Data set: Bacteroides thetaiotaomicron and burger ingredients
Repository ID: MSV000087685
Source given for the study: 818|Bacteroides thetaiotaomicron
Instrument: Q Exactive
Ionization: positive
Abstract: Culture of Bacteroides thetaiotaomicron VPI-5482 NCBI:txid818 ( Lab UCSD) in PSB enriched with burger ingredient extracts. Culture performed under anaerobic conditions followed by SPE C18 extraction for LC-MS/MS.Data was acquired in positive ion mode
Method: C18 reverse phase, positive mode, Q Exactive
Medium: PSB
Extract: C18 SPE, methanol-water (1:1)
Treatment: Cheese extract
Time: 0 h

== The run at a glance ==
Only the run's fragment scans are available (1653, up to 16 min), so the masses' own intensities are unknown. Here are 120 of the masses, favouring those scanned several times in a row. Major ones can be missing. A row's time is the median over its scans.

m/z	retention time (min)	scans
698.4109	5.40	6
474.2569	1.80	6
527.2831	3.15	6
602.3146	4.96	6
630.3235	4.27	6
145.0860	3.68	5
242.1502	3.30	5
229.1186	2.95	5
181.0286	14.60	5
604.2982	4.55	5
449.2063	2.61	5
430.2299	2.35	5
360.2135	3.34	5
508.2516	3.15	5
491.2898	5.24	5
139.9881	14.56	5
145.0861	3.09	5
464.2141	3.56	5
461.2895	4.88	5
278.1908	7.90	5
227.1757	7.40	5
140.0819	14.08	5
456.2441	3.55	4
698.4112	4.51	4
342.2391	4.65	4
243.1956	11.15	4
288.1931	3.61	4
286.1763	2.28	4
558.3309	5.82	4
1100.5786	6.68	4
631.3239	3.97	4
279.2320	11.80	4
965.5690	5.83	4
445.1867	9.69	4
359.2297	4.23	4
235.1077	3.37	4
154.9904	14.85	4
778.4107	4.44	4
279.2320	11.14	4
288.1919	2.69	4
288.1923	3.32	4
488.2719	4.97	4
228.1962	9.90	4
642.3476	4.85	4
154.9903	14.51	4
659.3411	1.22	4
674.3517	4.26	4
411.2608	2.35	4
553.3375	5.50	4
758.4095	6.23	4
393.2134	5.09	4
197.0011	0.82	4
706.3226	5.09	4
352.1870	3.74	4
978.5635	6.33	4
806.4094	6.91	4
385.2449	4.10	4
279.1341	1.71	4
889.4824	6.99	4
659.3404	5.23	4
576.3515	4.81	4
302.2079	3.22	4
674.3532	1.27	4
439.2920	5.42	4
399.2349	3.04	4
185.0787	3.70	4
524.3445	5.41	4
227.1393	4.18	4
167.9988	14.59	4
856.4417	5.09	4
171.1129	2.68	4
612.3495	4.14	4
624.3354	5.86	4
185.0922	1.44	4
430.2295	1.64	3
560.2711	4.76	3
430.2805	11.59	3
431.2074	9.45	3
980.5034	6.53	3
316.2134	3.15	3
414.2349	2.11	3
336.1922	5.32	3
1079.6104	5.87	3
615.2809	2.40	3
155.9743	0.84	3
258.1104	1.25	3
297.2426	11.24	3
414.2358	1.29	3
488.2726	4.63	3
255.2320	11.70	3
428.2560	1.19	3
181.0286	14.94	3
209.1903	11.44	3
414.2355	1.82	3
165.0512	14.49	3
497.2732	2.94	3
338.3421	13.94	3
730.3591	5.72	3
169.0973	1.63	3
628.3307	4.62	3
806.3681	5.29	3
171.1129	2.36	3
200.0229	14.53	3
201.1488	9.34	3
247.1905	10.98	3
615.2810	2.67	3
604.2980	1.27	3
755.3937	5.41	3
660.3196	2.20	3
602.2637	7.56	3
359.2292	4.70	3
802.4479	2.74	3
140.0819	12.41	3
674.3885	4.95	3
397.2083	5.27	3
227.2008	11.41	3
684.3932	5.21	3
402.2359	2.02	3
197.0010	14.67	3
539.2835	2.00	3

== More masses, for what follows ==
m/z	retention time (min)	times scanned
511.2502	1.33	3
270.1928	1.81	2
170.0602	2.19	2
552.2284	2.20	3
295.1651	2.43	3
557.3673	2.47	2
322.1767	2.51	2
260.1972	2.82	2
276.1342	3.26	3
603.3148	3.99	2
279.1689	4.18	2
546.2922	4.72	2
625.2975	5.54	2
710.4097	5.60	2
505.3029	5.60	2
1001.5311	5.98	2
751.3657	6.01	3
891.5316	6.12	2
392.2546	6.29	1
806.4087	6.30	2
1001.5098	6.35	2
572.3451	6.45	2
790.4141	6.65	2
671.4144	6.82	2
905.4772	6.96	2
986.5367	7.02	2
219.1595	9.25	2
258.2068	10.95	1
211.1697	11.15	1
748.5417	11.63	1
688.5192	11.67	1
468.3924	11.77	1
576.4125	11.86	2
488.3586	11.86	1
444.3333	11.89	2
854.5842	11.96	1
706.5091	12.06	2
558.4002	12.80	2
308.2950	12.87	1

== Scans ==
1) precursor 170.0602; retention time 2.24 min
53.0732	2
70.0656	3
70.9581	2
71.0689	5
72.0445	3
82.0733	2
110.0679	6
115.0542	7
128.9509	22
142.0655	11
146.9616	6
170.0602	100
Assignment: Tentatively Indoleacrylic acid, O=C(O)C=Cc1c[nH]c2ccccc12 (C11H9NO2, [M+H-H2O]+).

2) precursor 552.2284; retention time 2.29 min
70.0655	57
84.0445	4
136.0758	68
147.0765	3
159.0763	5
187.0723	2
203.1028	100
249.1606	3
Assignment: [M+H]+ of C24H33N5O10; a weak lead is CC(NC(=O)C(N)CC(=O)O)C(=O)NC(Cc1ccc(O)cc1)C(=O)N1CCCC1C(=O)NC(CO)C(=O)O or something close to it. Confidence 0.52. Likely class: Polypeptides.
Ranked candidates for C24H33N5O10 [M+H]+: CC(NC(=O)C(N)CC(=O)O)C(=O)NC(Cc1ccc(O)cc1)C(=O)N1CCCC1C(=O)NC(CO)C(=O)O, p=24%; NCC(=O)NC(CCC(=O)O)C(=O)NC(Cc1ccc(O)cc1)C(=O)N1CCCC1C(=O)NC(CO)C(=O)O (in silico), p=3%; other, p=73%
Peak assignments: m/z 70.0655 C4H8N+; m/z 136.0758 C8H10NO+; m/z 159.0763 C6H11N2O3+; m/z 203.1028 C8H15N2O4+

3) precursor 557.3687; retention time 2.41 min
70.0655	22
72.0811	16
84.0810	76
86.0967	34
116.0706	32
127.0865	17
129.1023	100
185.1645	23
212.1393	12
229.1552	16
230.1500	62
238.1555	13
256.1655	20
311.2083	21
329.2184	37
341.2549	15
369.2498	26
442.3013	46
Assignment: [M+H]+ of C26H48N6O7; a weak lead is CCC(C)C(NC(=O)C(NC(=O)C(CCCCN)NC(=O)C(N)C(C)O)C(C)C)C(=O)N1CCCC1C(=O)O or something close to it. Confidence 0.51.
Ranked candidates for C26H48N6O7 [M+H]+: CCC(C)C(NC(=O)C(NC(=O)C(CCCCN)NC(=O)C(N)C(C)O)C(C)C)C(=O)N1CCCC1C(=O)O, p=14%; other, p=86%
Peak assignments: m/z 70.0655 C4H8N+; m/z 72.0811 C4H10N+; m/z 84.0810 C5H10N+; m/z 86.0967 C5H12N+; m/z 116.0706 C5H10NO2+; m/z 127.0865 C6H11N2O+; m/z 129.1023 C6H13N2O+; m/z 185.1645 C10H21N2O+; m/z 212.1393 C10H18N3O2+; m/z 229.1552 C11H21N2O3+; m/z 230.1500 C10H20N3O3+; m/z 238.1555 C12H20N3O2+; m/z 256.1655 C12H22N3O3+; m/z 311.2083 C15H27N4O3+; m/z 329.2184 C15H29N4O4+; m/z 341.2549 C17H33N4O3+; m/z 369.2498 C18H33N4O4+; m/z 442.3013 C21H40N5O5+

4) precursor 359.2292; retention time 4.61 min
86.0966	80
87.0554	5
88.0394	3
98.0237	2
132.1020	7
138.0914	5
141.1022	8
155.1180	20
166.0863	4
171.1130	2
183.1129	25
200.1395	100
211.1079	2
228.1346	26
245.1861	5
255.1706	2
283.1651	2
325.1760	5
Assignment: [M+H]+ of C16H30N4O5; a weak lead is Asn-Leu-Ile, CCC(C)C(NC(=O)C(CC(C)C)NC(=O)C(N)CC(N)=O)C(=O)O or something close to it. Confidence 0.52. Likely class: Polypeptides.
Peak assignments: m/z 86.0966 C5H12N+; m/z 87.0554 C3H7N2O+; m/z 132.1020 C6H14NO2+; m/z 138.0914 C8H12NO+; m/z 141.1022 C7H13N2O+; m/z 155.1180 C8H15N2O+; m/z 183.1129 C9H15N2O2+; m/z 200.1395 C9H18N3O2+; m/z 228.1346 C10H18N3O3+; m/z 245.1861 C12H25N2O3+

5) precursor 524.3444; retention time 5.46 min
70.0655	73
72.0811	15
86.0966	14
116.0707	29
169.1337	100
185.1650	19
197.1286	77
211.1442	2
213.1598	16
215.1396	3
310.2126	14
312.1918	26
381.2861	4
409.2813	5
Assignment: [M+H]+ of C26H45N5O6; a weak lead is CC(C)CC(NC(=O)C(N)C(C)C)C(=O)N1CCCC1C(=O)NC(C(=O)N1CCCC1C(=O)O)C(C)C or something close to it. Confidence 0.61. Likely class: Polypeptides.
Peak assignments: m/z 70.0655 C4H8N+; m/z 72.0811 C4H10N+; m/z 86.0966 C5H12N+; m/z 116.0707 C5H10NO2+; m/z 169.1337 C9H17N2O+; m/z 185.1650 C10H21N2O+; m/z 197.1286 C10H17N2O2+; m/z 213.1598 C11H21N2O2+; m/z 310.2126 C16H28N3O3+; m/z 312.1918 C15H26N3O4+; m/z 409.2813 C21H37N4O4+

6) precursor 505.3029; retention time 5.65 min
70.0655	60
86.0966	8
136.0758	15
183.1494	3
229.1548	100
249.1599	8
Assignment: [M+H]+ of C26H40N4O6; a weak lead is CCC(C)C(NC(=O)C1CCCN1C(=O)C(NC(=O)C(N)Cc1ccc(O)cc1)C(C)CC)C(=O)O or something close to it. Confidence 0.53.
Peak assignments: m/z 70.0655 C4H8N+; m/z 86.0966 C5H12N+; m/z 136.0758 C8H10NO+; m/z 229.1548 C11H21N2O3+; m/z 249.1599 C14H21N2O2+

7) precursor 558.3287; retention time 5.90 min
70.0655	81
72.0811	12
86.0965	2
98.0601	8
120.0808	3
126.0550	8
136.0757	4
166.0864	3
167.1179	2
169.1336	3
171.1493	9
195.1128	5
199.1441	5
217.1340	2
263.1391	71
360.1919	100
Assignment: Likely CC(C)C(N)C(=O)NC(C(=O)N1CCCC1C(=O)N1CCCC1C(=O)NC(Cc1ccccc1)C(=O)O)C(C)C or a close isomer (C29H43N5O6, [M+H]+). Confidence 0.78.
Peak assignments: m/z 70.0655 C4H8N+; m/z 72.0811 C4H10N+; m/z 98.0601 C5H8NO+; m/z 126.0550 C6H8NO2+; m/z 136.0757 C8H10NO+; m/z 171.1493 C9H19N2O+; m/z 195.1128 C10H15N2O2+; m/z 199.1441 C10H19N2O2+; m/z 263.1391 C14H19N2O3+; m/z 360.1919 C19H26N3O4+

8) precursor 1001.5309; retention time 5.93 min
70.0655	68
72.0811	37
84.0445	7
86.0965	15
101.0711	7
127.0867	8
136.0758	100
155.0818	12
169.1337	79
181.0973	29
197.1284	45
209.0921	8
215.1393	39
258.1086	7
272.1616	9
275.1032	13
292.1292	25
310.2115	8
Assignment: Likely CC(C)CC(NC(=O)C(NC(=O)C1CCCN1C(=O)C(CCC(=O)O)NC(=O)C(CCC(N)=O)NC(=O)C(N)Cc1ccc(O)cc1)C(C)C)C(=O)NCC(=O)N1CCCC1C(=O)NC(C(=O)O)C(C)C or a close isomer (C47H72N10O14, [M+H]+). Confidence 0.74. Likely class: Carboxylic acids and derivatives.
Peak assignments: m/z 70.0655 C4H8N+; m/z 72.0811 C4H10N+; m/z 84.0445 C4H6NO+; m/z 86.0965 C5H12N+; m/z 101.0711 C4H9N2O+; m/z 127.0867 C6H11N2O+; m/z 136.0758 C8H10NO+; m/z 155.0818 C7H11N2O2+; m/z 169.1337 C9H17N2O+; m/z 181.0973 C9H13N2O2+; m/z 197.1284 C10H17N2O2+; m/z 209.0921 C10H13N2O3+; m/z 215.1393 C10H19N2O3+; m/z 258.1086 C10H16N3O5+; m/z 275.1032 C14H15N2O4+; m/z 292.1292 C14H18N3O4+

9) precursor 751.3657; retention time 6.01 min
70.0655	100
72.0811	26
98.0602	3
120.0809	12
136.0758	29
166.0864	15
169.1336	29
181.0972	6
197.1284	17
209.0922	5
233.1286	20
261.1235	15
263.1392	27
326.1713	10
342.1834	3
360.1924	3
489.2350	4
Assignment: [M+H]+ of C38H50N6O10; a weak lead is CC(C)C(NC(=O)C1CCCN1C(=O)C(N)Cc1ccc(O)cc1)C(=O)NC(CCC(=O)O)C(=O)N1CCCC1C(=O)NC(Cc1ccccc1)C(=O)O or something close to it. Confidence 0.63. Likely class: Carboxylic acids and derivatives.
Peak assignments: m/z 70.0655 C4H8N+; m/z 72.0811 C4H10N+; m/z 120.0809 C8H10N+; m/z 136.0758 C8H10NO+; m/z 166.0864 C9H12NO2+; m/z 169.1336 C9H17N2O+; m/z 181.0972 C9H13N2O2+; m/z 197.1284 C10H17N2O2+; m/z 209.0922 C10H13N2O3+; m/z 233.1286 C13H17N2O2+; m/z 261.1235 C14H17N2O3+; m/z 263.1392 C14H19N2O3+; m/z 326.1713 C15H24N3O5+; m/z 489.2350 C24H33N4O7+

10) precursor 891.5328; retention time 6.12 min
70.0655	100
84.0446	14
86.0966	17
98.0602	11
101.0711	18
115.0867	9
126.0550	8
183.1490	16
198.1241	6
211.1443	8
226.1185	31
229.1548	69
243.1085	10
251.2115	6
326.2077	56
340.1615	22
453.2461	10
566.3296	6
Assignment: [M+H]+ of C42H70N10O11; a weak lead is CCC(C)C(NC(=O)C(CC(N)=O)NC(=O)C(CCC(N)=O)NC(=O)C1CCCN1C(=O)C(N)CC(C)C)C(=O)N1CCCC1C(=O)N1CCCC1C(=O)NC(CC(C)C)C(=O)O or something close to it. Confidence 0.52.
Ranked candidates for C42H70N10O11 [M+H]+: CCC(C)C(NC(=O)C(CC(N)=O)NC(=O)C(CCC(N)=O)NC(=O)C1CCCN1C(=O)C(N)CC(C)C)C(=O)N1CCCC1C(=O)N1CCCC1C(=O)NC(CC(C)C)C(=O)O, p=35%; other, p=65%
Peak assignments: m/z 70.0655 C4H8N+; m/z 84.0446 C4H6NO+; m/z 86.0966 C5H12N+; m/z 98.0602 C5H8NO+; m/z 101.0711 C4H9N2O+; m/z 115.0867 C5H11N2O+; m/z 126.0550 C6H8NO2+; m/z 183.1490 C10H19N2O+; m/z 198.1241 C9H16N3O2+; m/z 211.1443 C11H19N2O2+; m/z 226.1185 C10H16N3O3+; m/z 229.1548 C11H21N2O3+; m/z 251.2115 C15H27N2O+; m/z 326.2077 C16H28N3O4+

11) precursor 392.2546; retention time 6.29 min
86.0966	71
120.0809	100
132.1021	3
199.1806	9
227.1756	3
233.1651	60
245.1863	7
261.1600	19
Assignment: [M+H]+ of C21H33N3O4; a weak lead is Phe-Leu-Ile, CCC(C)C(NC(=O)C(CC(C)C)NC(=O)C(N)Cc1ccccc1)C(=O)O or something close to it. Confidence 0.52. Likely class: Polypeptides.
Peak assignments: m/z 86.0966 C5H12N+; m/z 120.0809 C8H10N+; m/z 199.1806 C11H23N2O+; m/z 233.1651 C14H21N2O+; m/z 245.1863 C12H25N2O3+; m/z 261.1600 C15H21N2O2+

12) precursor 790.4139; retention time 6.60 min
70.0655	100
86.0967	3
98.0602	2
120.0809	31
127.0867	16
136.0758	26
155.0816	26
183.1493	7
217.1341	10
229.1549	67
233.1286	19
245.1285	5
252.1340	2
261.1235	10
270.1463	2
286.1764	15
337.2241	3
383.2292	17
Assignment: [M+H]+ of C41H55N7O9; a weak lead is CCC(C)C(NC(=O)C1CCCN1C(=O)CNC(=O)C1CCCN1C(=O)C(Cc1ccccc1)NC(=O)C1CCCN1C(=O)C(N)Cc1ccc(O)cc1)C(=O)O or something close to it. Confidence 0.70.
Peak assignments: m/z 70.0655 C4H8N+; m/z 120.0809 C8H10N+; m/z 127.0867 C6H11N2O+; m/z 136.0758 C8H10NO+; m/z 155.0816 C7H11N2O2+; m/z 183.1493 C10H19N2O+; m/z 217.1341 C13H17N2O+; m/z 229.1549 C11H21N2O3+; m/z 233.1286 C13H17N2O2+; m/z 245.1285 C14H17N2O2+; m/z 261.1235 C14H17N2O3+; m/z 286.1764 C13H24N3O4+

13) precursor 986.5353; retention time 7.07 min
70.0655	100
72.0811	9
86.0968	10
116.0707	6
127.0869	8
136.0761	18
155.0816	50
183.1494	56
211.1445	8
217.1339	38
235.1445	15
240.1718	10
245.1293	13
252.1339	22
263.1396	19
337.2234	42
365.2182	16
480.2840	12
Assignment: [M+H]+ of C51H71N9O11; a weak lead is CCC(C)C(NC(=O)C1CCCN1C(=O)CNC(=O)C1CCCN1C(=O)C(Cc1ccccc1)NC(=O)C1CCCN1C(=O)C(Cc1ccc(O)cc1)NC(=O)C(N)C(C)C)C(=O)N1CCCC1C(=O)O or something close to it. Confidence 0.52.
Ranked candidates for C51H71N9O11 [M+H]+: CCC(C)C(NC(=O)C1CCCN1C(=O)CNC(=O)C1CCCN1C(=O)C(Cc1ccccc1)NC(=O)C1CCCN1C(=O)C(Cc1ccc(O)cc1)NC(=O)C(N)C(C)C)C(=O)N1CCCC1C(=O)O, p=35%; other, p=65%
Peak assignments: m/z 70.0655 C4H8N+; m/z 72.0811 C4H10N+; m/z 86.0968 C5H12N+; m/z 116.0707 C5H10NO2+; m/z 127.0869 C6H11N2O+; m/z 136.0761 C8H10NO+; m/z 155.0816 C7H11N2O2+; m/z 183.1494 C10H19N2O+; m/z 211.1445 C11H19N2O2+; m/z 217.1339 C13H17N2O+; m/z 235.1445 C13H19N2O2+; m/z 245.1293 C14H17N2O2+; m/z 252.1339 C12H18N3O3+; m/z 263.1396 C14H19N2O3+; m/z 480.2840 C24H34N9O2+

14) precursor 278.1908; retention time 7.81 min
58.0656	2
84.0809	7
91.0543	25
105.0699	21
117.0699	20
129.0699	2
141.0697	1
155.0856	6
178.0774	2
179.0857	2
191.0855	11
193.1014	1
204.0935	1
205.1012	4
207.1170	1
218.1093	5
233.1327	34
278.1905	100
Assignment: C20H23N, seen as [M+H]+. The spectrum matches Amitriptyline, CN(C)CCC=C1c2ccccc2CCc2ccccc21 (MSI level 2). Belongs to Benzenoids / Dibenzocycloheptenes.
Peak assignments: m/z 58.0656 C3H8N+ dimethyliminium; m/z 84.0809 C5H10N+; m/z 91.0543 C7H7+ benzyl/tropylium; m/z 105.0699 C8H9+; m/z 117.0699 C9H9+; m/z 129.0699 C10H9+; m/z 141.0697 C11H9+; m/z 155.0856 C12H11+; m/z 179.0857 C14H11+; m/z 191.0855 C15H11+; m/z 193.1014 C15H13+; m/z 205.1012 C16H13+ (piece *C=C1c2ccccc2CCc2ccccc21); m/z 207.1170 C16H15+ (piece *C=C1c2ccccc2CCc2ccccc21); m/z 218.1093 C17H14+•; m/z 233.1327 C18H17+; m/z 278.1905 C20H24N+ precursor

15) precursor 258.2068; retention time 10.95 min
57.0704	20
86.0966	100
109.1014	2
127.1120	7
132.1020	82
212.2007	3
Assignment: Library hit: Leu-C8:0; C14H27NO3; [M+H]+; CCCCCCCC(=O)NC(CC(C)C)C(=O)O. Stereochemistry is not determined.
Peak assignments: m/z 57.0704 C4H9+; m/z 86.0966 C5H12N+; m/z 109.1014 C8H13+; m/z 127.1120 C8H15O+; m/z 132.1020 C6H14NO2+; m/z 212.2007 C13H26NO+

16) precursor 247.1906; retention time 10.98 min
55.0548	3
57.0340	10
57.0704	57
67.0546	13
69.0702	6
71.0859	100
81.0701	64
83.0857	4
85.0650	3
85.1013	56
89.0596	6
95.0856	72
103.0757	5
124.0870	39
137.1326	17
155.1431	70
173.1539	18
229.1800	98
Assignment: Probably MG 10:0, C13H26O4, as [M+H]+. Confidence 0.85.
Peak assignments: m/z 57.0340 C3H5O+; m/z 57.0704 C4H9+; m/z 67.0546 C5H7+; m/z 69.0702 C5H9+; m/z 71.0859 C5H11+; m/z 81.0701 C6H9+; m/z 85.1013 C6H13+; m/z 89.0596 C4H9O2+; m/z 95.0856 C7H11+; m/z 103.0757 C5H11O2+; m/z 137.1326 C10H17+; m/z 155.1431 C10H19O+; m/z 173.1539 C10H21O2+; m/z 229.1800 C13H25O3+

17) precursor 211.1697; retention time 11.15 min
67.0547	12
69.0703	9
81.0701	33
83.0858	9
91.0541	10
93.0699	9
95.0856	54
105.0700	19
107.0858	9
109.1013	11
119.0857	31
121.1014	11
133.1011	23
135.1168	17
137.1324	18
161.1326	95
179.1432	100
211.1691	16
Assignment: Tentatively the lipid FA 12:2 methyl ester (C13H22O2, [M+H]+). Confidence 0.53.
Peak assignments: m/z 67.0547 C5H7+; m/z 69.0703 C5H9+; m/z 81.0701 C6H9+; m/z 83.0858 C6H11+; m/z 91.0541 C7H7+; m/z 93.0699 C7H9+; m/z 95.0856 C7H11+; m/z 105.0700 C8H9+; m/z 107.0858 C8H11+; m/z 109.1013 C8H13+; m/z 121.1014 C9H13+; m/z 133.1011 C10H13+; m/z 135.1168 C10H15+; m/z 137.1324 C10H17+; m/z 161.1326 C12H17+; m/z 179.1432 C12H19O+; m/z 211.1691 C13H23O2+ precursor

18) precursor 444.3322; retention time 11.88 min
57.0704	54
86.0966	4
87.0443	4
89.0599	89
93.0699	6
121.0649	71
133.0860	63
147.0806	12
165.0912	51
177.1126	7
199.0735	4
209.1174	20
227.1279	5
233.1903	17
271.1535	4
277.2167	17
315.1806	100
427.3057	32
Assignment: [M+NH4]+ of C24H42O6, probably CC(C)(C)CC(C)(C)c1ccc(OCCOCCOCCOCCOCCO)cc1. Confidence 0.77. Likely class: Benzene and substituted derivatives.
Ranked candidates for C24H42O6 [M+NH4]+: CC(C)(C)CC(C)(C)c1ccc(OCCOCCOCCOCCOCCO)cc1, p=77%; other, p=23%
Peak assignments: m/z 57.0704 C4H9+ (piece *C(C)(C)C); m/z 93.0699 C7H9+; m/z 121.0649 C8H9O+; m/z 147.0806 C10H11O+; m/z 165.0912 C10H13O2+; m/z 209.1174 C12H17O3+; m/z 227.1279 C12H19O4+; m/z 233.1903 C16H25O+ (piece *CCOc1ccc(C(C)(C)CC(C)(C)C)cc1); m/z 315.1806 C16H27O6+ (piece *c1ccc(OCCOCCOCCOCCOCCO)cc1); m/z 427.3057 C24H43O6+

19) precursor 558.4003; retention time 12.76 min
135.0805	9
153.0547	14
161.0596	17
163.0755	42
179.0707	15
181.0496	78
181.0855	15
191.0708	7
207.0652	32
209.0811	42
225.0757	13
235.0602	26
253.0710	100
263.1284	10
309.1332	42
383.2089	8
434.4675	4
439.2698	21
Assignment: [M+NH4]+ of C30H52O8; a weak lead is tetrapentyl cyclohexane-1,2,4,5-tetracarboxylate, CCCCCOC(=O)C1CC(C(=O)OCCCCC)C(C(=O)OCCCCC)CC1C(=O)OCCCCC or something close to it. Confidence 0.51. Likely class: Carboxylic acids and derivatives.
Peak assignments: m/z 135.0805 C9H11O+; m/z 153.0547 C8H9O3+; m/z 161.0596 C10H9O2+; m/z 163.0755 C10H11O2+; m/z 179.0707 C10H11O3+; m/z 181.0496 C9H9O4+; m/z 181.0855 C10H13O3+; m/z 191.0708 C11H11O3+; m/z 207.0652 C11H11O4+; m/z 209.0811 C11H13O4+; m/z 225.0757 C11H13O5+; m/z 235.0602 C12H11O5+; m/z 253.0710 C12H13O6+; m/z 263.1284 C15H19O4+

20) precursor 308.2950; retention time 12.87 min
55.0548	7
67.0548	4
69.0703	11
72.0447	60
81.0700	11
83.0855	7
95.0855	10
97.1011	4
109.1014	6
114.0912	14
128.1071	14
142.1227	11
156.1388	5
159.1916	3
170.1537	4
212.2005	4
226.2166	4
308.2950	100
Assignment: Tentatively the lipid FA 18:2 amide of dimethylamine (C20H37NO, [M+H]+). Confidence 0.58.
Peak assignments: m/z 55.0548 C4H7+; m/z 67.0548 C5H7+; m/z 69.0703 C5H9+; m/z 72.0447 C3H6NO+; m/z 81.0700 C6H9+; m/z 83.0855 C6H11+; m/z 95.0855 C7H11+; m/z 97.1011 C7H13+; m/z 109.1014 C8H13+; m/z 114.0912 C6H12NO+; m/z 128.1071 C7H14NO+; m/z 142.1227 C8H16NO+; m/z 156.1388 C9H18NO+; m/z 170.1537 C10H20NO+; m/z 212.2005 C13H26NO+; m/z 226.2166 C14H28NO+; m/z 308.2950 C20H38NO+ precursor

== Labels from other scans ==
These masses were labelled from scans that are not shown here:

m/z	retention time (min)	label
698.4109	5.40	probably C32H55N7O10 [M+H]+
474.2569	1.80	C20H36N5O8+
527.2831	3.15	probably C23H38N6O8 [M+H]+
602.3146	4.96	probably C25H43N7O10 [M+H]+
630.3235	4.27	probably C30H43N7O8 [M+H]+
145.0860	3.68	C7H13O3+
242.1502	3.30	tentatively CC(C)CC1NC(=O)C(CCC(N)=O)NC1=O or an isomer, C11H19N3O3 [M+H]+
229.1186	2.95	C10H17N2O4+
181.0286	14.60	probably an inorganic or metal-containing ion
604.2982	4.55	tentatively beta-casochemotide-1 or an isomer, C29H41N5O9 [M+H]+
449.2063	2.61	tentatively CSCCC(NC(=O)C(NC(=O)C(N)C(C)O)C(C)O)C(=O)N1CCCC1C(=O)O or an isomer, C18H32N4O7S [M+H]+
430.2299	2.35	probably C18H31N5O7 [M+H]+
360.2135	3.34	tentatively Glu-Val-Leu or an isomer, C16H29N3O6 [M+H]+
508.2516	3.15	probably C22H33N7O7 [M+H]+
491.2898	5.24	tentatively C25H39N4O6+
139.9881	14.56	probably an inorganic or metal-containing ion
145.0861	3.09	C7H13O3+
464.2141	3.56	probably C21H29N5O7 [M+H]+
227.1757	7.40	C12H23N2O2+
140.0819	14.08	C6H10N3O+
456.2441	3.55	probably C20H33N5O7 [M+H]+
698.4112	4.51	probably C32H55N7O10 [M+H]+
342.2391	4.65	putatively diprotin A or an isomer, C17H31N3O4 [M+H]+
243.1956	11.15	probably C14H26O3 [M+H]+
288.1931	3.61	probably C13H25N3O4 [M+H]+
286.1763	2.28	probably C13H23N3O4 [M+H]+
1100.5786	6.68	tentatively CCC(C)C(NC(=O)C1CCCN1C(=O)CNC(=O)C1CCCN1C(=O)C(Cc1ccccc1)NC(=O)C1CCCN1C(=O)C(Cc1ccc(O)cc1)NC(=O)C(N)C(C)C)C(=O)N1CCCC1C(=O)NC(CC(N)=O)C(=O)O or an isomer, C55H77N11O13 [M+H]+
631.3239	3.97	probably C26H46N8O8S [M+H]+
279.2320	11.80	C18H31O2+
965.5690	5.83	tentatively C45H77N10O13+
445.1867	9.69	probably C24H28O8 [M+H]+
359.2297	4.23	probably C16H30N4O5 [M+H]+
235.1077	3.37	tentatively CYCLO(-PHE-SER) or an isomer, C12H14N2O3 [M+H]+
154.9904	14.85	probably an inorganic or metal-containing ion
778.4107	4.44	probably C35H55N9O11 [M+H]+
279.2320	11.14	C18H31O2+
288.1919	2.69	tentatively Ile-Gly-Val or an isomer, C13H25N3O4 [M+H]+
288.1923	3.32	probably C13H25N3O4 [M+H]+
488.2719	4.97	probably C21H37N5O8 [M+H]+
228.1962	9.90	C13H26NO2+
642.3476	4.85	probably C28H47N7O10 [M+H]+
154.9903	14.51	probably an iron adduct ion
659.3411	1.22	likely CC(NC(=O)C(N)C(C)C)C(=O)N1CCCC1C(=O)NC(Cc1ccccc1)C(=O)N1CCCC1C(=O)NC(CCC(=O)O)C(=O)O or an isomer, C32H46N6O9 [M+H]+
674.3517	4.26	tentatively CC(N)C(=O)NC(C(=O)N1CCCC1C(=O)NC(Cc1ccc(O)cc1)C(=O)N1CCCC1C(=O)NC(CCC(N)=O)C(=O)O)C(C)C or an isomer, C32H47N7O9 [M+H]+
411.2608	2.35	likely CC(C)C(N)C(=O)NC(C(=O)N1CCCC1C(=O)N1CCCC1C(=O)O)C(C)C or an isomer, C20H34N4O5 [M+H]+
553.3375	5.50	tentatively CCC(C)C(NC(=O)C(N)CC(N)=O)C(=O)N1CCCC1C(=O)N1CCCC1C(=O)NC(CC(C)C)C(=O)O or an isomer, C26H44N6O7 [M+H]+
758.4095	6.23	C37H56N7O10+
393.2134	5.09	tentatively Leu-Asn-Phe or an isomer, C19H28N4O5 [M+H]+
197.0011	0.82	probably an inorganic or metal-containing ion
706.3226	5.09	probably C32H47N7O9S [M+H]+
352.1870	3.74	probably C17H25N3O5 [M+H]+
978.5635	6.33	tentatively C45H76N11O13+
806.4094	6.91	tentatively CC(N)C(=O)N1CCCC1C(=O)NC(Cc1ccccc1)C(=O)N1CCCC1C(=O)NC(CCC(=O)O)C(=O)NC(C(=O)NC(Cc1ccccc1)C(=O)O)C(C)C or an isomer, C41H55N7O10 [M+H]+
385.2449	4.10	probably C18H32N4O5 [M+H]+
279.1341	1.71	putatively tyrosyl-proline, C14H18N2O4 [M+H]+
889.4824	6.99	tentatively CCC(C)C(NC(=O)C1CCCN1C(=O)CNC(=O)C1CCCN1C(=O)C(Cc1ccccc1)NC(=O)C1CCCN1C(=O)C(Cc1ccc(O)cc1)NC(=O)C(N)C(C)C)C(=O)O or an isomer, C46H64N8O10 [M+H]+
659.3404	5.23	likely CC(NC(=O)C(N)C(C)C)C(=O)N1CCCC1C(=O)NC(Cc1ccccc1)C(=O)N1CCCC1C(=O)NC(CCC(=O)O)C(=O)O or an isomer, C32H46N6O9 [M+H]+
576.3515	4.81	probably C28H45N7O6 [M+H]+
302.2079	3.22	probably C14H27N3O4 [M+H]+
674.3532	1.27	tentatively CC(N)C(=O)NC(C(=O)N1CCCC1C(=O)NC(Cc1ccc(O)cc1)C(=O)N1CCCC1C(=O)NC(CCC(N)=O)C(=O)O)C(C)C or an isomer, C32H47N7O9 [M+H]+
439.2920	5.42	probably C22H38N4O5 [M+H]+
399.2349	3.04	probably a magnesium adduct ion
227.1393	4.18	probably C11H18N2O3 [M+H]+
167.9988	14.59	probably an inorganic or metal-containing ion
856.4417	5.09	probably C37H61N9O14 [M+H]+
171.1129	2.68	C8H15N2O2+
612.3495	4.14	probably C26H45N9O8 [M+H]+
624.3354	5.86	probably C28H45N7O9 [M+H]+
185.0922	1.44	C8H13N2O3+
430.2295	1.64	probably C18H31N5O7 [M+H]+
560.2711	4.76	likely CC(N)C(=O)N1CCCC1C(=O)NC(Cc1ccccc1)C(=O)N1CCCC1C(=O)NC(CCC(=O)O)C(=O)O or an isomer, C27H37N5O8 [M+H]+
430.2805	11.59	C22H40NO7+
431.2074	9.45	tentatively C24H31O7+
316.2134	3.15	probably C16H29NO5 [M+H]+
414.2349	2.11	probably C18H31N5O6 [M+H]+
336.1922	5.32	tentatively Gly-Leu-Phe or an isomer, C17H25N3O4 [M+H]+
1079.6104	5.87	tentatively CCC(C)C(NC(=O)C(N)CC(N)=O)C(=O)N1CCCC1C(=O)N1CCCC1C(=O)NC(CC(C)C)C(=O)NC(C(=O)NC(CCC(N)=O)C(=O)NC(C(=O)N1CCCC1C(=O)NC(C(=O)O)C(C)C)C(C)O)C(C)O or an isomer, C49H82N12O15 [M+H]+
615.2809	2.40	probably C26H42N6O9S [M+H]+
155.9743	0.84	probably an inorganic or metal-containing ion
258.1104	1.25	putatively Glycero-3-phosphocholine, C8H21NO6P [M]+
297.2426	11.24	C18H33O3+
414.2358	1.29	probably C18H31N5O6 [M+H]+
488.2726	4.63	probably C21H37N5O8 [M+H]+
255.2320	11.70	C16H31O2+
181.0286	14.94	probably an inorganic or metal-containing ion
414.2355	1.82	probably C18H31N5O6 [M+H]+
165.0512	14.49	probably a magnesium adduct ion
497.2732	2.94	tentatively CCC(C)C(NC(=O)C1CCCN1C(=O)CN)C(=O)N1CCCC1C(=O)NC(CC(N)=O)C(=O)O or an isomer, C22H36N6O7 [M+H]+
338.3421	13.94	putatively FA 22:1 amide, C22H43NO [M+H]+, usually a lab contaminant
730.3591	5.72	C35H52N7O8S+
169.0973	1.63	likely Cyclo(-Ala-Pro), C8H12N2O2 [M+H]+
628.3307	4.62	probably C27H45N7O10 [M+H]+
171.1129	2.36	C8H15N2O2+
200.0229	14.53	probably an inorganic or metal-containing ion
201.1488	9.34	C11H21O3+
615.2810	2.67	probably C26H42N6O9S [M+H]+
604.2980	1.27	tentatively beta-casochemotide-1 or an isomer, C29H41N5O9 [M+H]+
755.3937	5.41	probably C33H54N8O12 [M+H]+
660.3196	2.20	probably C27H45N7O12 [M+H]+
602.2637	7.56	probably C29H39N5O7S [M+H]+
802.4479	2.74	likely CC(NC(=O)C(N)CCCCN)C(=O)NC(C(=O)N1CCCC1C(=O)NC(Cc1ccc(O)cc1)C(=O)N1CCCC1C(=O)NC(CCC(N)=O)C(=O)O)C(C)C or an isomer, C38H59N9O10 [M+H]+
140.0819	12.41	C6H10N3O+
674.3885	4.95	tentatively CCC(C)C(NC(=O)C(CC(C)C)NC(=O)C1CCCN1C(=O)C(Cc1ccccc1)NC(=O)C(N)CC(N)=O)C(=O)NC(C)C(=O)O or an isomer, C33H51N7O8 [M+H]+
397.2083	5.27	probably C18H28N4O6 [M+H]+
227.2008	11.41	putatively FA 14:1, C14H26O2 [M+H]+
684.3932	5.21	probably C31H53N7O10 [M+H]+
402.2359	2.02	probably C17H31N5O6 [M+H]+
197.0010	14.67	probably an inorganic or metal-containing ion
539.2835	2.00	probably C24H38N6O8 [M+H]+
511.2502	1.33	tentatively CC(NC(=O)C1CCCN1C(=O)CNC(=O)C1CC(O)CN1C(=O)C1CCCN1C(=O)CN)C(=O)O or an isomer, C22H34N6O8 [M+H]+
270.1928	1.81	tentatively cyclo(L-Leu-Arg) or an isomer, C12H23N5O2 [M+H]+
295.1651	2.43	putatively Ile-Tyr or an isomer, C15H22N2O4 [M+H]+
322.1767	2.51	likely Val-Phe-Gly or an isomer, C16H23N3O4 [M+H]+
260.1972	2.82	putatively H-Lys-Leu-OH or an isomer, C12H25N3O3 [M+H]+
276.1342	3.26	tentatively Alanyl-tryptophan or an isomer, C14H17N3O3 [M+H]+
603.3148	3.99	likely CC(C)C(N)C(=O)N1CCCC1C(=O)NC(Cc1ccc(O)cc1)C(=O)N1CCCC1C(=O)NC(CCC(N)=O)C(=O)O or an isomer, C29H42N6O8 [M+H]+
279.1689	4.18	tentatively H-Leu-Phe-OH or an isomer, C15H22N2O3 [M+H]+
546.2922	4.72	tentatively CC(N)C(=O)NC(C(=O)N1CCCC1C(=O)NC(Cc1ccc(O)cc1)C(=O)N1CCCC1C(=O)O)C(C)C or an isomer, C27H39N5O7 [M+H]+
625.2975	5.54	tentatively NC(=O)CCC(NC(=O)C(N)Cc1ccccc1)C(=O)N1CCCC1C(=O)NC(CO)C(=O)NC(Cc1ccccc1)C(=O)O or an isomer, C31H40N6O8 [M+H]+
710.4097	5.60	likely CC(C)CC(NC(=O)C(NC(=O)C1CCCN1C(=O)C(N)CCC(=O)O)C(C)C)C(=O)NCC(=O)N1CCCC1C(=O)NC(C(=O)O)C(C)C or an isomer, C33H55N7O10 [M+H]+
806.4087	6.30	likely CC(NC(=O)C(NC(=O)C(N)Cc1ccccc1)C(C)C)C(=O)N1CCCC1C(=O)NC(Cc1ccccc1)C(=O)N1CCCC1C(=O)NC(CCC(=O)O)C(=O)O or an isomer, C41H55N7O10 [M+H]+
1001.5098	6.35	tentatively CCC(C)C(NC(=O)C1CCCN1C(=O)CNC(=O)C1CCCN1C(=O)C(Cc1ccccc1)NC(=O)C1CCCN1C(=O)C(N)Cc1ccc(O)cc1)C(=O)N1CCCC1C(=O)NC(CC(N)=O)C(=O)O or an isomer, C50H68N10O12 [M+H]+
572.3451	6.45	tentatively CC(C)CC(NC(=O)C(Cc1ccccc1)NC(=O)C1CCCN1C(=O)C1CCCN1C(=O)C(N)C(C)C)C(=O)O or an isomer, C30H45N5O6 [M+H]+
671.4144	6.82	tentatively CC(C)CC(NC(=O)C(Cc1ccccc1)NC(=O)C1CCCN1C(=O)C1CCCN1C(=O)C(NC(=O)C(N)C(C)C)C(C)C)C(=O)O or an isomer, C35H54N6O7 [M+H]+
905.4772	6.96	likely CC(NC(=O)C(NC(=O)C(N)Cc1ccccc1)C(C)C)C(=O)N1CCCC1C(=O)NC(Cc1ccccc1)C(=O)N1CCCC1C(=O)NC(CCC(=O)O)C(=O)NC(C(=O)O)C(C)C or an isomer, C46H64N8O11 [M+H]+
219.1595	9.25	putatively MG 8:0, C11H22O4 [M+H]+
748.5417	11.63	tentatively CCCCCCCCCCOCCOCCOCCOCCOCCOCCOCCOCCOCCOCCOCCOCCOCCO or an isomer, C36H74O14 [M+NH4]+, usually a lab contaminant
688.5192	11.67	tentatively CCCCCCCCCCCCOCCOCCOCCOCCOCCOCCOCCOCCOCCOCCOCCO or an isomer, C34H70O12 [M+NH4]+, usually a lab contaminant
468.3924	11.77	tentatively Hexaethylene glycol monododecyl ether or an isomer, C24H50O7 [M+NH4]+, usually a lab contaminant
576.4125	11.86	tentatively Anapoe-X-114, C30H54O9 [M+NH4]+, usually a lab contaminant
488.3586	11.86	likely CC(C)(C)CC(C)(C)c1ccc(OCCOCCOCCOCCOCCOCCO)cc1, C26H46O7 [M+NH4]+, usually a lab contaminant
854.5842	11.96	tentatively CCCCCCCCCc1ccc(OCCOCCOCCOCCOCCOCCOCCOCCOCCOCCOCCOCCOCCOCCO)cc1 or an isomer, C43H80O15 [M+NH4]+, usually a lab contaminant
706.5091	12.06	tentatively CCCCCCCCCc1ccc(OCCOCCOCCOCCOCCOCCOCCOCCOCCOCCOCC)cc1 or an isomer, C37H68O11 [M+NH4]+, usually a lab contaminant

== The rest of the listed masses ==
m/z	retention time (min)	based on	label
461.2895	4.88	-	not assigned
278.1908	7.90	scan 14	putatively Amitriptyline, C20H23N [M+H]+
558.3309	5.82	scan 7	likely CC(C)C(N)C(=O)NC(C(=O)N1CCCC1C(=O)N1CCCC1C(=O)NC(Cc1ccccc1)C(=O)O)C(C)C or an isomer, C29H43N5O6 [M+H]+
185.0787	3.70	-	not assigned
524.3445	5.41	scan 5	tentatively CC(C)CC(NC(=O)C(N)C(C)C)C(=O)N1CCCC1C(=O)NC(C(=O)N1CCCC1C(=O)O)C(C)C or an isomer, C26H45N5O6 [M+H]+
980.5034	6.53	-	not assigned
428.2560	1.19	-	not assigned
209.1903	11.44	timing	probably [M+H-H2O]+ of the molecule that gives 227.2008 (putatively FA 14:1)
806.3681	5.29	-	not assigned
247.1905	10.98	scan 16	likely MG 10:0, C13H26O4 [M+H]+
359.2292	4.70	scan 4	tentatively Asn-Leu-Ile or an isomer, C16H30N4O5 [M+H]+
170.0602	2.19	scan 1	tentatively Indoleacrylic acid, C11H9NO2 [M+H-H2O]+
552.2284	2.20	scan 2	tentatively CC(NC(=O)C(N)CC(=O)O)C(=O)NC(Cc1ccc(O)cc1)C(=O)N1CCCC1C(=O)NC(CO)C(=O)O or an isomer, C24H33N5O10 [M+H]+
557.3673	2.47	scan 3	tentatively CCC(C)C(NC(=O)C(NC(=O)C(CCCCN)NC(=O)C(N)C(C)O)C(C)C)C(=O)N1CCCC1C(=O)O or an isomer, C26H48N6O7 [M+H]+
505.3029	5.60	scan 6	tentatively CCC(C)C(NC(=O)C1CCCN1C(=O)C(NC(=O)C(N)Cc1ccc(O)cc1)C(C)CC)C(=O)O or an isomer, C26H40N4O6 [M+H]+
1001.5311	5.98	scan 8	likely CC(C)CC(NC(=O)C(NC(=O)C1CCCN1C(=O)C(CCC(=O)O)NC(=O)C(CCC(N)=O)NC(=O)C(N)Cc1ccc(O)cc1)C(C)C)C(=O)NCC(=O)N1CCCC1C(=O)NC(C(=O)O)C(C)C or an isomer, C47H72N10O14 [M+H]+
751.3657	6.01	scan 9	tentatively CC(C)C(NC(=O)C1CCCN1C(=O)C(N)Cc1ccc(O)cc1)C(=O)NC(CCC(=O)O)C(=O)N1CCCC1C(=O)NC(Cc1ccccc1)C(=O)O or an isomer, C38H50N6O10 [M+H]+
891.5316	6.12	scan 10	tentatively CCC(C)C(NC(=O)C(CC(N)=O)NC(=O)C(CCC(N)=O)NC(=O)C1CCCN1C(=O)C(N)CC(C)C)C(=O)N1CCCC1C(=O)N1CCCC1C(=O)NC(CC(C)C)C(=O)O or an isomer, C42H70N10O11 [M+H]+
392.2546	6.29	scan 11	tentatively Phe-Leu-Ile or an isomer, C21H33N3O4 [M+H]+
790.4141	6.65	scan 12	tentatively CCC(C)C(NC(=O)C1CCCN1C(=O)CNC(=O)C1CCCN1C(=O)C(Cc1ccccc1)NC(=O)C1CCCN1C(=O)C(N)Cc1ccc(O)cc1)C(=O)O or an isomer, C41H55N7O9 [M+H]+
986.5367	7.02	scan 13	tentatively CCC(C)C(NC(=O)C1CCCN1C(=O)CNC(=O)C1CCCN1C(=O)C(Cc1ccccc1)NC(=O)C1CCCN1C(=O)C(Cc1ccc(O)cc1)NC(=O)C(N)C(C)C)C(=O)N1CCCC1C(=O)O or an isomer, C51H71N9O11 [M+H]+
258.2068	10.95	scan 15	putatively Leu-C8:0 or an isomer, C14H27NO3 [M+H]+
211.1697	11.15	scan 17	tentatively FA 12:2 methyl ester, C13H22O2 [M+H]+
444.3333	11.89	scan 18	likely CC(C)(C)CC(C)(C)c1ccc(OCCOCCOCCOCCOCCO)cc1, C24H42O6 [M+NH4]+, usually a lab contaminant
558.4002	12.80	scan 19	tentatively tetrapentyl cyclohexane-1,2,4,5-tetracarboxylate or an isomer, C30H52O8 [M+NH4]+, usually a lab contaminant
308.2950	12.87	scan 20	tentatively FA 18:2 amide of dimethylamine, C20H37NO [M+H]+

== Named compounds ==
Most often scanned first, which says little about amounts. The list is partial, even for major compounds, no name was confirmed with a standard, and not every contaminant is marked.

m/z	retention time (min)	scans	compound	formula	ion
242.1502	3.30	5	tentatively CC(C)CC1NC(=O)C(CCC(N)=O)NC1=O or an isomer	C11H19N3O3	[M+H]+
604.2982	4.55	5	tentatively beta-casochemotide-1 or an isomer	C29H41N5O9	[M+H]+
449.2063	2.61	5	tentatively CSCCC(NC(=O)C(NC(=O)C(N)C(C)O)C(C)O)C(=O)N1CCCC1C(=O)O or an isomer	C18H32N4O7S	[M+H]+
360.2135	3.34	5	tentatively Glu-Val-Leu or an isomer	C16H29N3O6	[M+H]+
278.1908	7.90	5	putatively Amitriptyline	C20H23N	[M+H]+
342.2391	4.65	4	putatively diprotin A or an isomer	C17H31N3O4	[M+H]+
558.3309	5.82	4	likely CC(C)C(N)C(=O)NC(C(=O)N1CCCC1C(=O)N1CCCC1C(=O)NC(Cc1ccccc1)C(=O)O)C(C)C or an isomer	C29H43N5O6	[M+H]+
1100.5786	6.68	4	tentatively CCC(C)C(NC(=O)C1CCCN1C(=O)CNC(=O)C1CCCN1C(=O)C(Cc1ccccc1)NC(=O)C1CCCN1C(=O)C(Cc1ccc(O)cc1)NC(=O)C(N)C(C)C)C(=O)N1CCCC1C(=O)NC(CC(N)=O)C(=O)O or an isomer	C55H77N11O13	[M+H]+
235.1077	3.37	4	tentatively CYCLO(-PHE-SER) or an isomer	C12H14N2O3	[M+H]+
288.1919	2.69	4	tentatively Ile-Gly-Val or an isomer	C13H25N3O4	[M+H]+
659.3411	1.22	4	likely CC(NC(=O)C(N)C(C)C)C(=O)N1CCCC1C(=O)NC(Cc1ccccc1)C(=O)N1CCCC1C(=O)NC(CCC(=O)O)C(=O)O or an isomer	C32H46N6O9	[M+H]+
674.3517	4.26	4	tentatively CC(N)C(=O)NC(C(=O)N1CCCC1C(=O)NC(Cc1ccc(O)cc1)C(=O)N1CCCC1C(=O)NC(CCC(N)=O)C(=O)O)C(C)C or an isomer	C32H47N7O9	[M+H]+
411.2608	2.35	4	likely CC(C)C(N)C(=O)NC(C(=O)N1CCCC1C(=O)N1CCCC1C(=O)O)C(C)C or an isomer	C20H34N4O5	[M+H]+
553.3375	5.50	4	tentatively CCC(C)C(NC(=O)C(N)CC(N)=O)C(=O)N1CCCC1C(=O)N1CCCC1C(=O)NC(CC(C)C)C(=O)O or an isomer	C26H44N6O7	[M+H]+
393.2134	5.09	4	tentatively Leu-Asn-Phe or an isomer	C19H28N4O5	[M+H]+
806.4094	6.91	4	tentatively CC(N)C(=O)N1CCCC1C(=O)NC(Cc1ccccc1)C(=O)N1CCCC1C(=O)NC(CCC(=O)O)C(=O)NC(C(=O)NC(Cc1ccccc1)C(=O)O)C(C)C or an isomer	C41H55N7O10	[M+H]+
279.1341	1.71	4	putatively tyrosyl-proline	C14H18N2O4	[M+H]+
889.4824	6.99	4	tentatively CCC(C)C(NC(=O)C1CCCN1C(=O)CNC(=O)C1CCCN1C(=O)C(Cc1ccccc1)NC(=O)C1CCCN1C(=O)C(Cc1ccc(O)cc1)NC(=O)C(N)C(C)C)C(=O)O or an isomer	C46H64N8O10	[M+H]+
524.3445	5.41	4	tentatively CC(C)CC(NC(=O)C(N)C(C)C)C(=O)N1CCCC1C(=O)NC(C(=O)N1CCCC1C(=O)O)C(C)C or an isomer	C26H45N5O6	[M+H]+
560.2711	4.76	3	likely CC(N)C(=O)N1CCCC1C(=O)NC(Cc1ccccc1)C(=O)N1CCCC1C(=O)NC(CCC(=O)O)C(=O)O or an isomer	C27H37N5O8	[M+H]+
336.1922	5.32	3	tentatively Gly-Leu-Phe or an isomer	C17H25N3O4	[M+H]+
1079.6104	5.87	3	tentatively CCC(C)C(NC(=O)C(N)CC(N)=O)C(=O)N1CCCC1C(=O)N1CCCC1C(=O)NC(CC(C)C)C(=O)NC(C(=O)NC(CCC(N)=O)C(=O)NC(C(=O)N1CCCC1C(=O)NC(C(=O)O)C(C)C)C(C)O)C(C)O or an isomer	C49H82N12O15	[M+H]+
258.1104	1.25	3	putatively Glycero-3-phosphocholine	C8H21NO6P	[M]+
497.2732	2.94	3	tentatively CCC(C)C(NC(=O)C1CCCN1C(=O)CN)C(=O)N1CCCC1C(=O)NC(CC(N)=O)C(=O)O or an isomer	C22H36N6O7	[M+H]+
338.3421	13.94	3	putatively FA 22:1 amide, usually a lab contaminant	C22H43NO	[M+H]+
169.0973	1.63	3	likely Cyclo(-Ala-Pro)	C8H12N2O2	[M+H]+
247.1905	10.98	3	likely MG 10:0	C13H26O4	[M+H]+
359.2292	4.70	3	tentatively Asn-Leu-Ile or an isomer	C16H30N4O5	[M+H]+
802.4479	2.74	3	likely CC(NC(=O)C(N)CCCCN)C(=O)NC(C(=O)N1CCCC1C(=O)NC(Cc1ccc(O)cc1)C(=O)N1CCCC1C(=O)NC(CCC(N)=O)C(=O)O)C(C)C or an isomer	C38H59N9O10	[M+H]+
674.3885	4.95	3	tentatively CCC(C)C(NC(=O)C(CC(C)C)NC(=O)C1CCCN1C(=O)C(Cc1ccccc1)NC(=O)C(N)CC(N)=O)C(=O)NC(C)C(=O)O or an isomer	C33H51N7O8	[M+H]+
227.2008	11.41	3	putatively FA 14:1	C14H26O2	[M+H]+
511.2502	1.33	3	tentatively CC(NC(=O)C1CCCN1C(=O)CNC(=O)C1CC(O)CN1C(=O)C1CCCN1C(=O)CN)C(=O)O or an isomer	C22H34N6O8	[M+H]+
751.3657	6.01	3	tentatively CC(C)C(NC(=O)C1CCCN1C(=O)C(N)Cc1ccc(O)cc1)C(=O)NC(CCC(=O)O)C(=O)N1CCCC1C(=O)NC(Cc1ccccc1)C(=O)O or an isomer	C38H50N6O10	[M+H]+
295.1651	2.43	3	putatively Ile-Tyr or an isomer	C15H22N2O4	[M+H]+
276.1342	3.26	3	tentatively Alanyl-tryptophan or an isomer	C14H17N3O3	[M+H]+
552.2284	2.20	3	tentatively CC(NC(=O)C(N)CC(=O)O)C(=O)NC(Cc1ccc(O)cc1)C(=O)N1CCCC1C(=O)NC(CO)C(=O)O or an isomer	C24H33N5O10	[M+H]+
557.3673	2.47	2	tentatively CCC(C)C(NC(=O)C(NC(=O)C(CCCCN)NC(=O)C(N)C(C)O)C(C)C)C(=O)N1CCCC1C(=O)O or an isomer	C26H48N6O7	[M+H]+
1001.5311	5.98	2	likely CC(C)CC(NC(=O)C(NC(=O)C1CCCN1C(=O)C(CCC(=O)O)NC(=O)C(CCC(N)=O)NC(=O)C(N)Cc1ccc(O)cc1)C(C)C)C(=O)NCC(=O)N1CCCC1C(=O)NC(C(=O)O)C(C)C or an isomer	C47H72N10O14	[M+H]+
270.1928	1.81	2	tentatively cyclo(L-Leu-Arg) or an isomer	C12H23N5O2	[M+H]+
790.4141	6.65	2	tentatively CCC(C)C(NC(=O)C1CCCN1C(=O)CNC(=O)C1CCCN1C(=O)C(Cc1ccccc1)NC(=O)C1CCCN1C(=O)C(N)Cc1ccc(O)cc1)C(=O)O or an isomer	C41H55N7O9	[M+H]+
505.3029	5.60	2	tentatively CCC(C)C(NC(=O)C1CCCN1C(=O)C(NC(=O)C(N)Cc1ccc(O)cc1)C(C)CC)C(=O)O or an isomer	C26H40N4O6	[M+H]+
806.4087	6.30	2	likely CC(NC(=O)C(NC(=O)C(N)Cc1ccccc1)C(C)C)C(=O)N1CCCC1C(=O)NC(Cc1ccccc1)C(=O)N1CCCC1C(=O)NC(CCC(=O)O)C(=O)O or an isomer	C41H55N7O10	[M+H]+
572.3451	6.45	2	tentatively CC(C)CC(NC(=O)C(Cc1ccccc1)NC(=O)C1CCCN1C(=O)C1CCCN1C(=O)C(N)C(C)C)C(=O)O or an isomer	C30H45N5O6	[M+H]+
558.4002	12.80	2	tentatively tetrapentyl cyclohexane-1,2,4,5-tetracarboxylate or an isomer, usually a lab contaminant	C30H52O8	[M+NH4]+
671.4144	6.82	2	tentatively CC(C)CC(NC(=O)C(Cc1ccccc1)NC(=O)C1CCCN1C(=O)C1CCCN1C(=O)C(NC(=O)C(N)C(C)C)C(C)C)C(=O)O or an isomer	C35H54N6O7	[M+H]+
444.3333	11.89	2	likely CC(C)(C)CC(C)(C)c1ccc(OCCOCCOCCOCCOCCO)cc1, usually a lab contaminant	C24H42O6	[M+NH4]+
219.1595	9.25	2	putatively MG 8:0	C11H22O4	[M+H]+
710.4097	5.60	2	likely CC(C)CC(NC(=O)C(NC(=O)C1CCCN1C(=O)C(N)CCC(=O)O)C(C)C)C(=O)NCC(=O)N1CCCC1C(=O)NC(C(=O)O)C(C)C or an isomer	C33H55N7O10	[M+H]+
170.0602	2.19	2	tentatively Indoleacrylic acid	C11H9NO2	[M+H-H2O]+
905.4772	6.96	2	likely CC(NC(=O)C(NC(=O)C(N)Cc1ccccc1)C(C)C)C(=O)N1CCCC1C(=O)NC(Cc1ccccc1)C(=O)N1CCCC1C(=O)NC(CCC(=O)O)C(=O)NC(C(=O)O)C(C)C or an isomer	C46H64N8O11	[M+H]+
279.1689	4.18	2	tentatively H-Leu-Phe-OH or an isomer	C15H22N2O3	[M+H]+
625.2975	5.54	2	tentatively NC(=O)CCC(NC(=O)C(N)Cc1ccccc1)C(=O)N1CCCC1C(=O)NC(CO)C(=O)NC(Cc1ccccc1)C(=O)O or an isomer	C31H40N6O8	[M+H]+
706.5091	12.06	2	tentatively CCCCCCCCCc1ccc(OCCOCCOCCOCCOCCOCCOCCOCCOCCOCCOCC)cc1 or an isomer, usually a lab contaminant	C37H68O11	[M+NH4]+
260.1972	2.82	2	putatively H-Lys-Leu-OH or an isomer	C12H25N3O3	[M+H]+
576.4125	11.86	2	tentatively Anapoe-X-114, usually a lab contaminant	C30H54O9	[M+NH4]+
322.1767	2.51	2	likely Val-Phe-Gly or an isomer	C16H23N3O4	[M+H]+
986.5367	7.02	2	tentatively CCC(C)C(NC(=O)C1CCCN1C(=O)CNC(=O)C1CCCN1C(=O)C(Cc1ccccc1)NC(=O)C1CCCN1C(=O)C(Cc1ccc(O)cc1)NC(=O)C(N)C(C)C)C(=O)N1CCCC1C(=O)O or an isomer	C51H71N9O11	[M+H]+
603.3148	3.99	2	likely CC(C)C(N)C(=O)N1CCCC1C(=O)NC(Cc1ccc(O)cc1)C(=O)N1CCCC1C(=O)NC(CCC(N)=O)C(=O)O or an isomer	C29H42N6O8	[M+H]+
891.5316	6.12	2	tentatively CCC(C)C(NC(=O)C(CC(N)=O)NC(=O)C(CCC(N)=O)NC(=O)C1CCCN1C(=O)C(N)CC(C)C)C(=O)N1CCCC1C(=O)N1CCCC1C(=O)NC(CC(C)C)C(=O)O or an isomer	C42H70N10O11	[M+H]+
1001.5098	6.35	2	tentatively CCC(C)C(NC(=O)C1CCCN1C(=O)CNC(=O)C1CCCN1C(=O)C(Cc1ccccc1)NC(=O)C1CCCN1C(=O)C(N)Cc1ccc(O)cc1)C(=O)N1CCCC1C(=O)NC(CC(N)=O)C(=O)O or an isomer	C50H68N10O12	[M+H]+
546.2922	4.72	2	tentatively CC(N)C(=O)NC(C(=O)N1CCCC1C(=O)NC(Cc1ccc(O)cc1)C(=O)N1CCCC1C(=O)O)C(C)C or an isomer	C27H39N5O7	[M+H]+
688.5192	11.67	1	tentatively CCCCCCCCCCCCOCCOCCOCCOCCOCCOCCOCCOCCOCCOCCOCCO or an isomer, usually a lab contaminant	C34H70O12	[M+NH4]+
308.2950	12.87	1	tentatively FA 18:2 amide of dimethylamine	C20H37NO	[M+H]+
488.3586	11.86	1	likely CC(C)(C)CC(C)(C)c1ccc(OCCOCCOCCOCCOCCOCCO)cc1, usually a lab contaminant	C26H46O7	[M+NH4]+
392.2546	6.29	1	tentatively Phe-Leu-Ile or an isomer	C21H33N3O4	[M+H]+
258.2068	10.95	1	putatively Leu-C8:0 or an isomer	C14H27NO3	[M+H]+
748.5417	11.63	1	tentatively CCCCCCCCCCOCCOCCOCCOCCOCCOCCOCCOCCOCCOCCOCCOCCOCCO or an isomer, usually a lab contaminant	C36H74O14	[M+NH4]+
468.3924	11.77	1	tentatively Hexaethylene glycol monododecyl ether or an isomer, usually a lab contaminant	C24H50O7	[M+NH4]+
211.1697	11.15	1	tentatively FA 12:2 methyl ester	C13H22O2	[M+H]+
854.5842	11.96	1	tentatively CCCCCCCCCc1ccc(OCCOCCOCCOCCOCCOCCOCCOCCOCCOCCOCCOCCOCCOCCO)cc1 or an isomer, usually a lab contaminant	C43H80O15	[M+NH4]+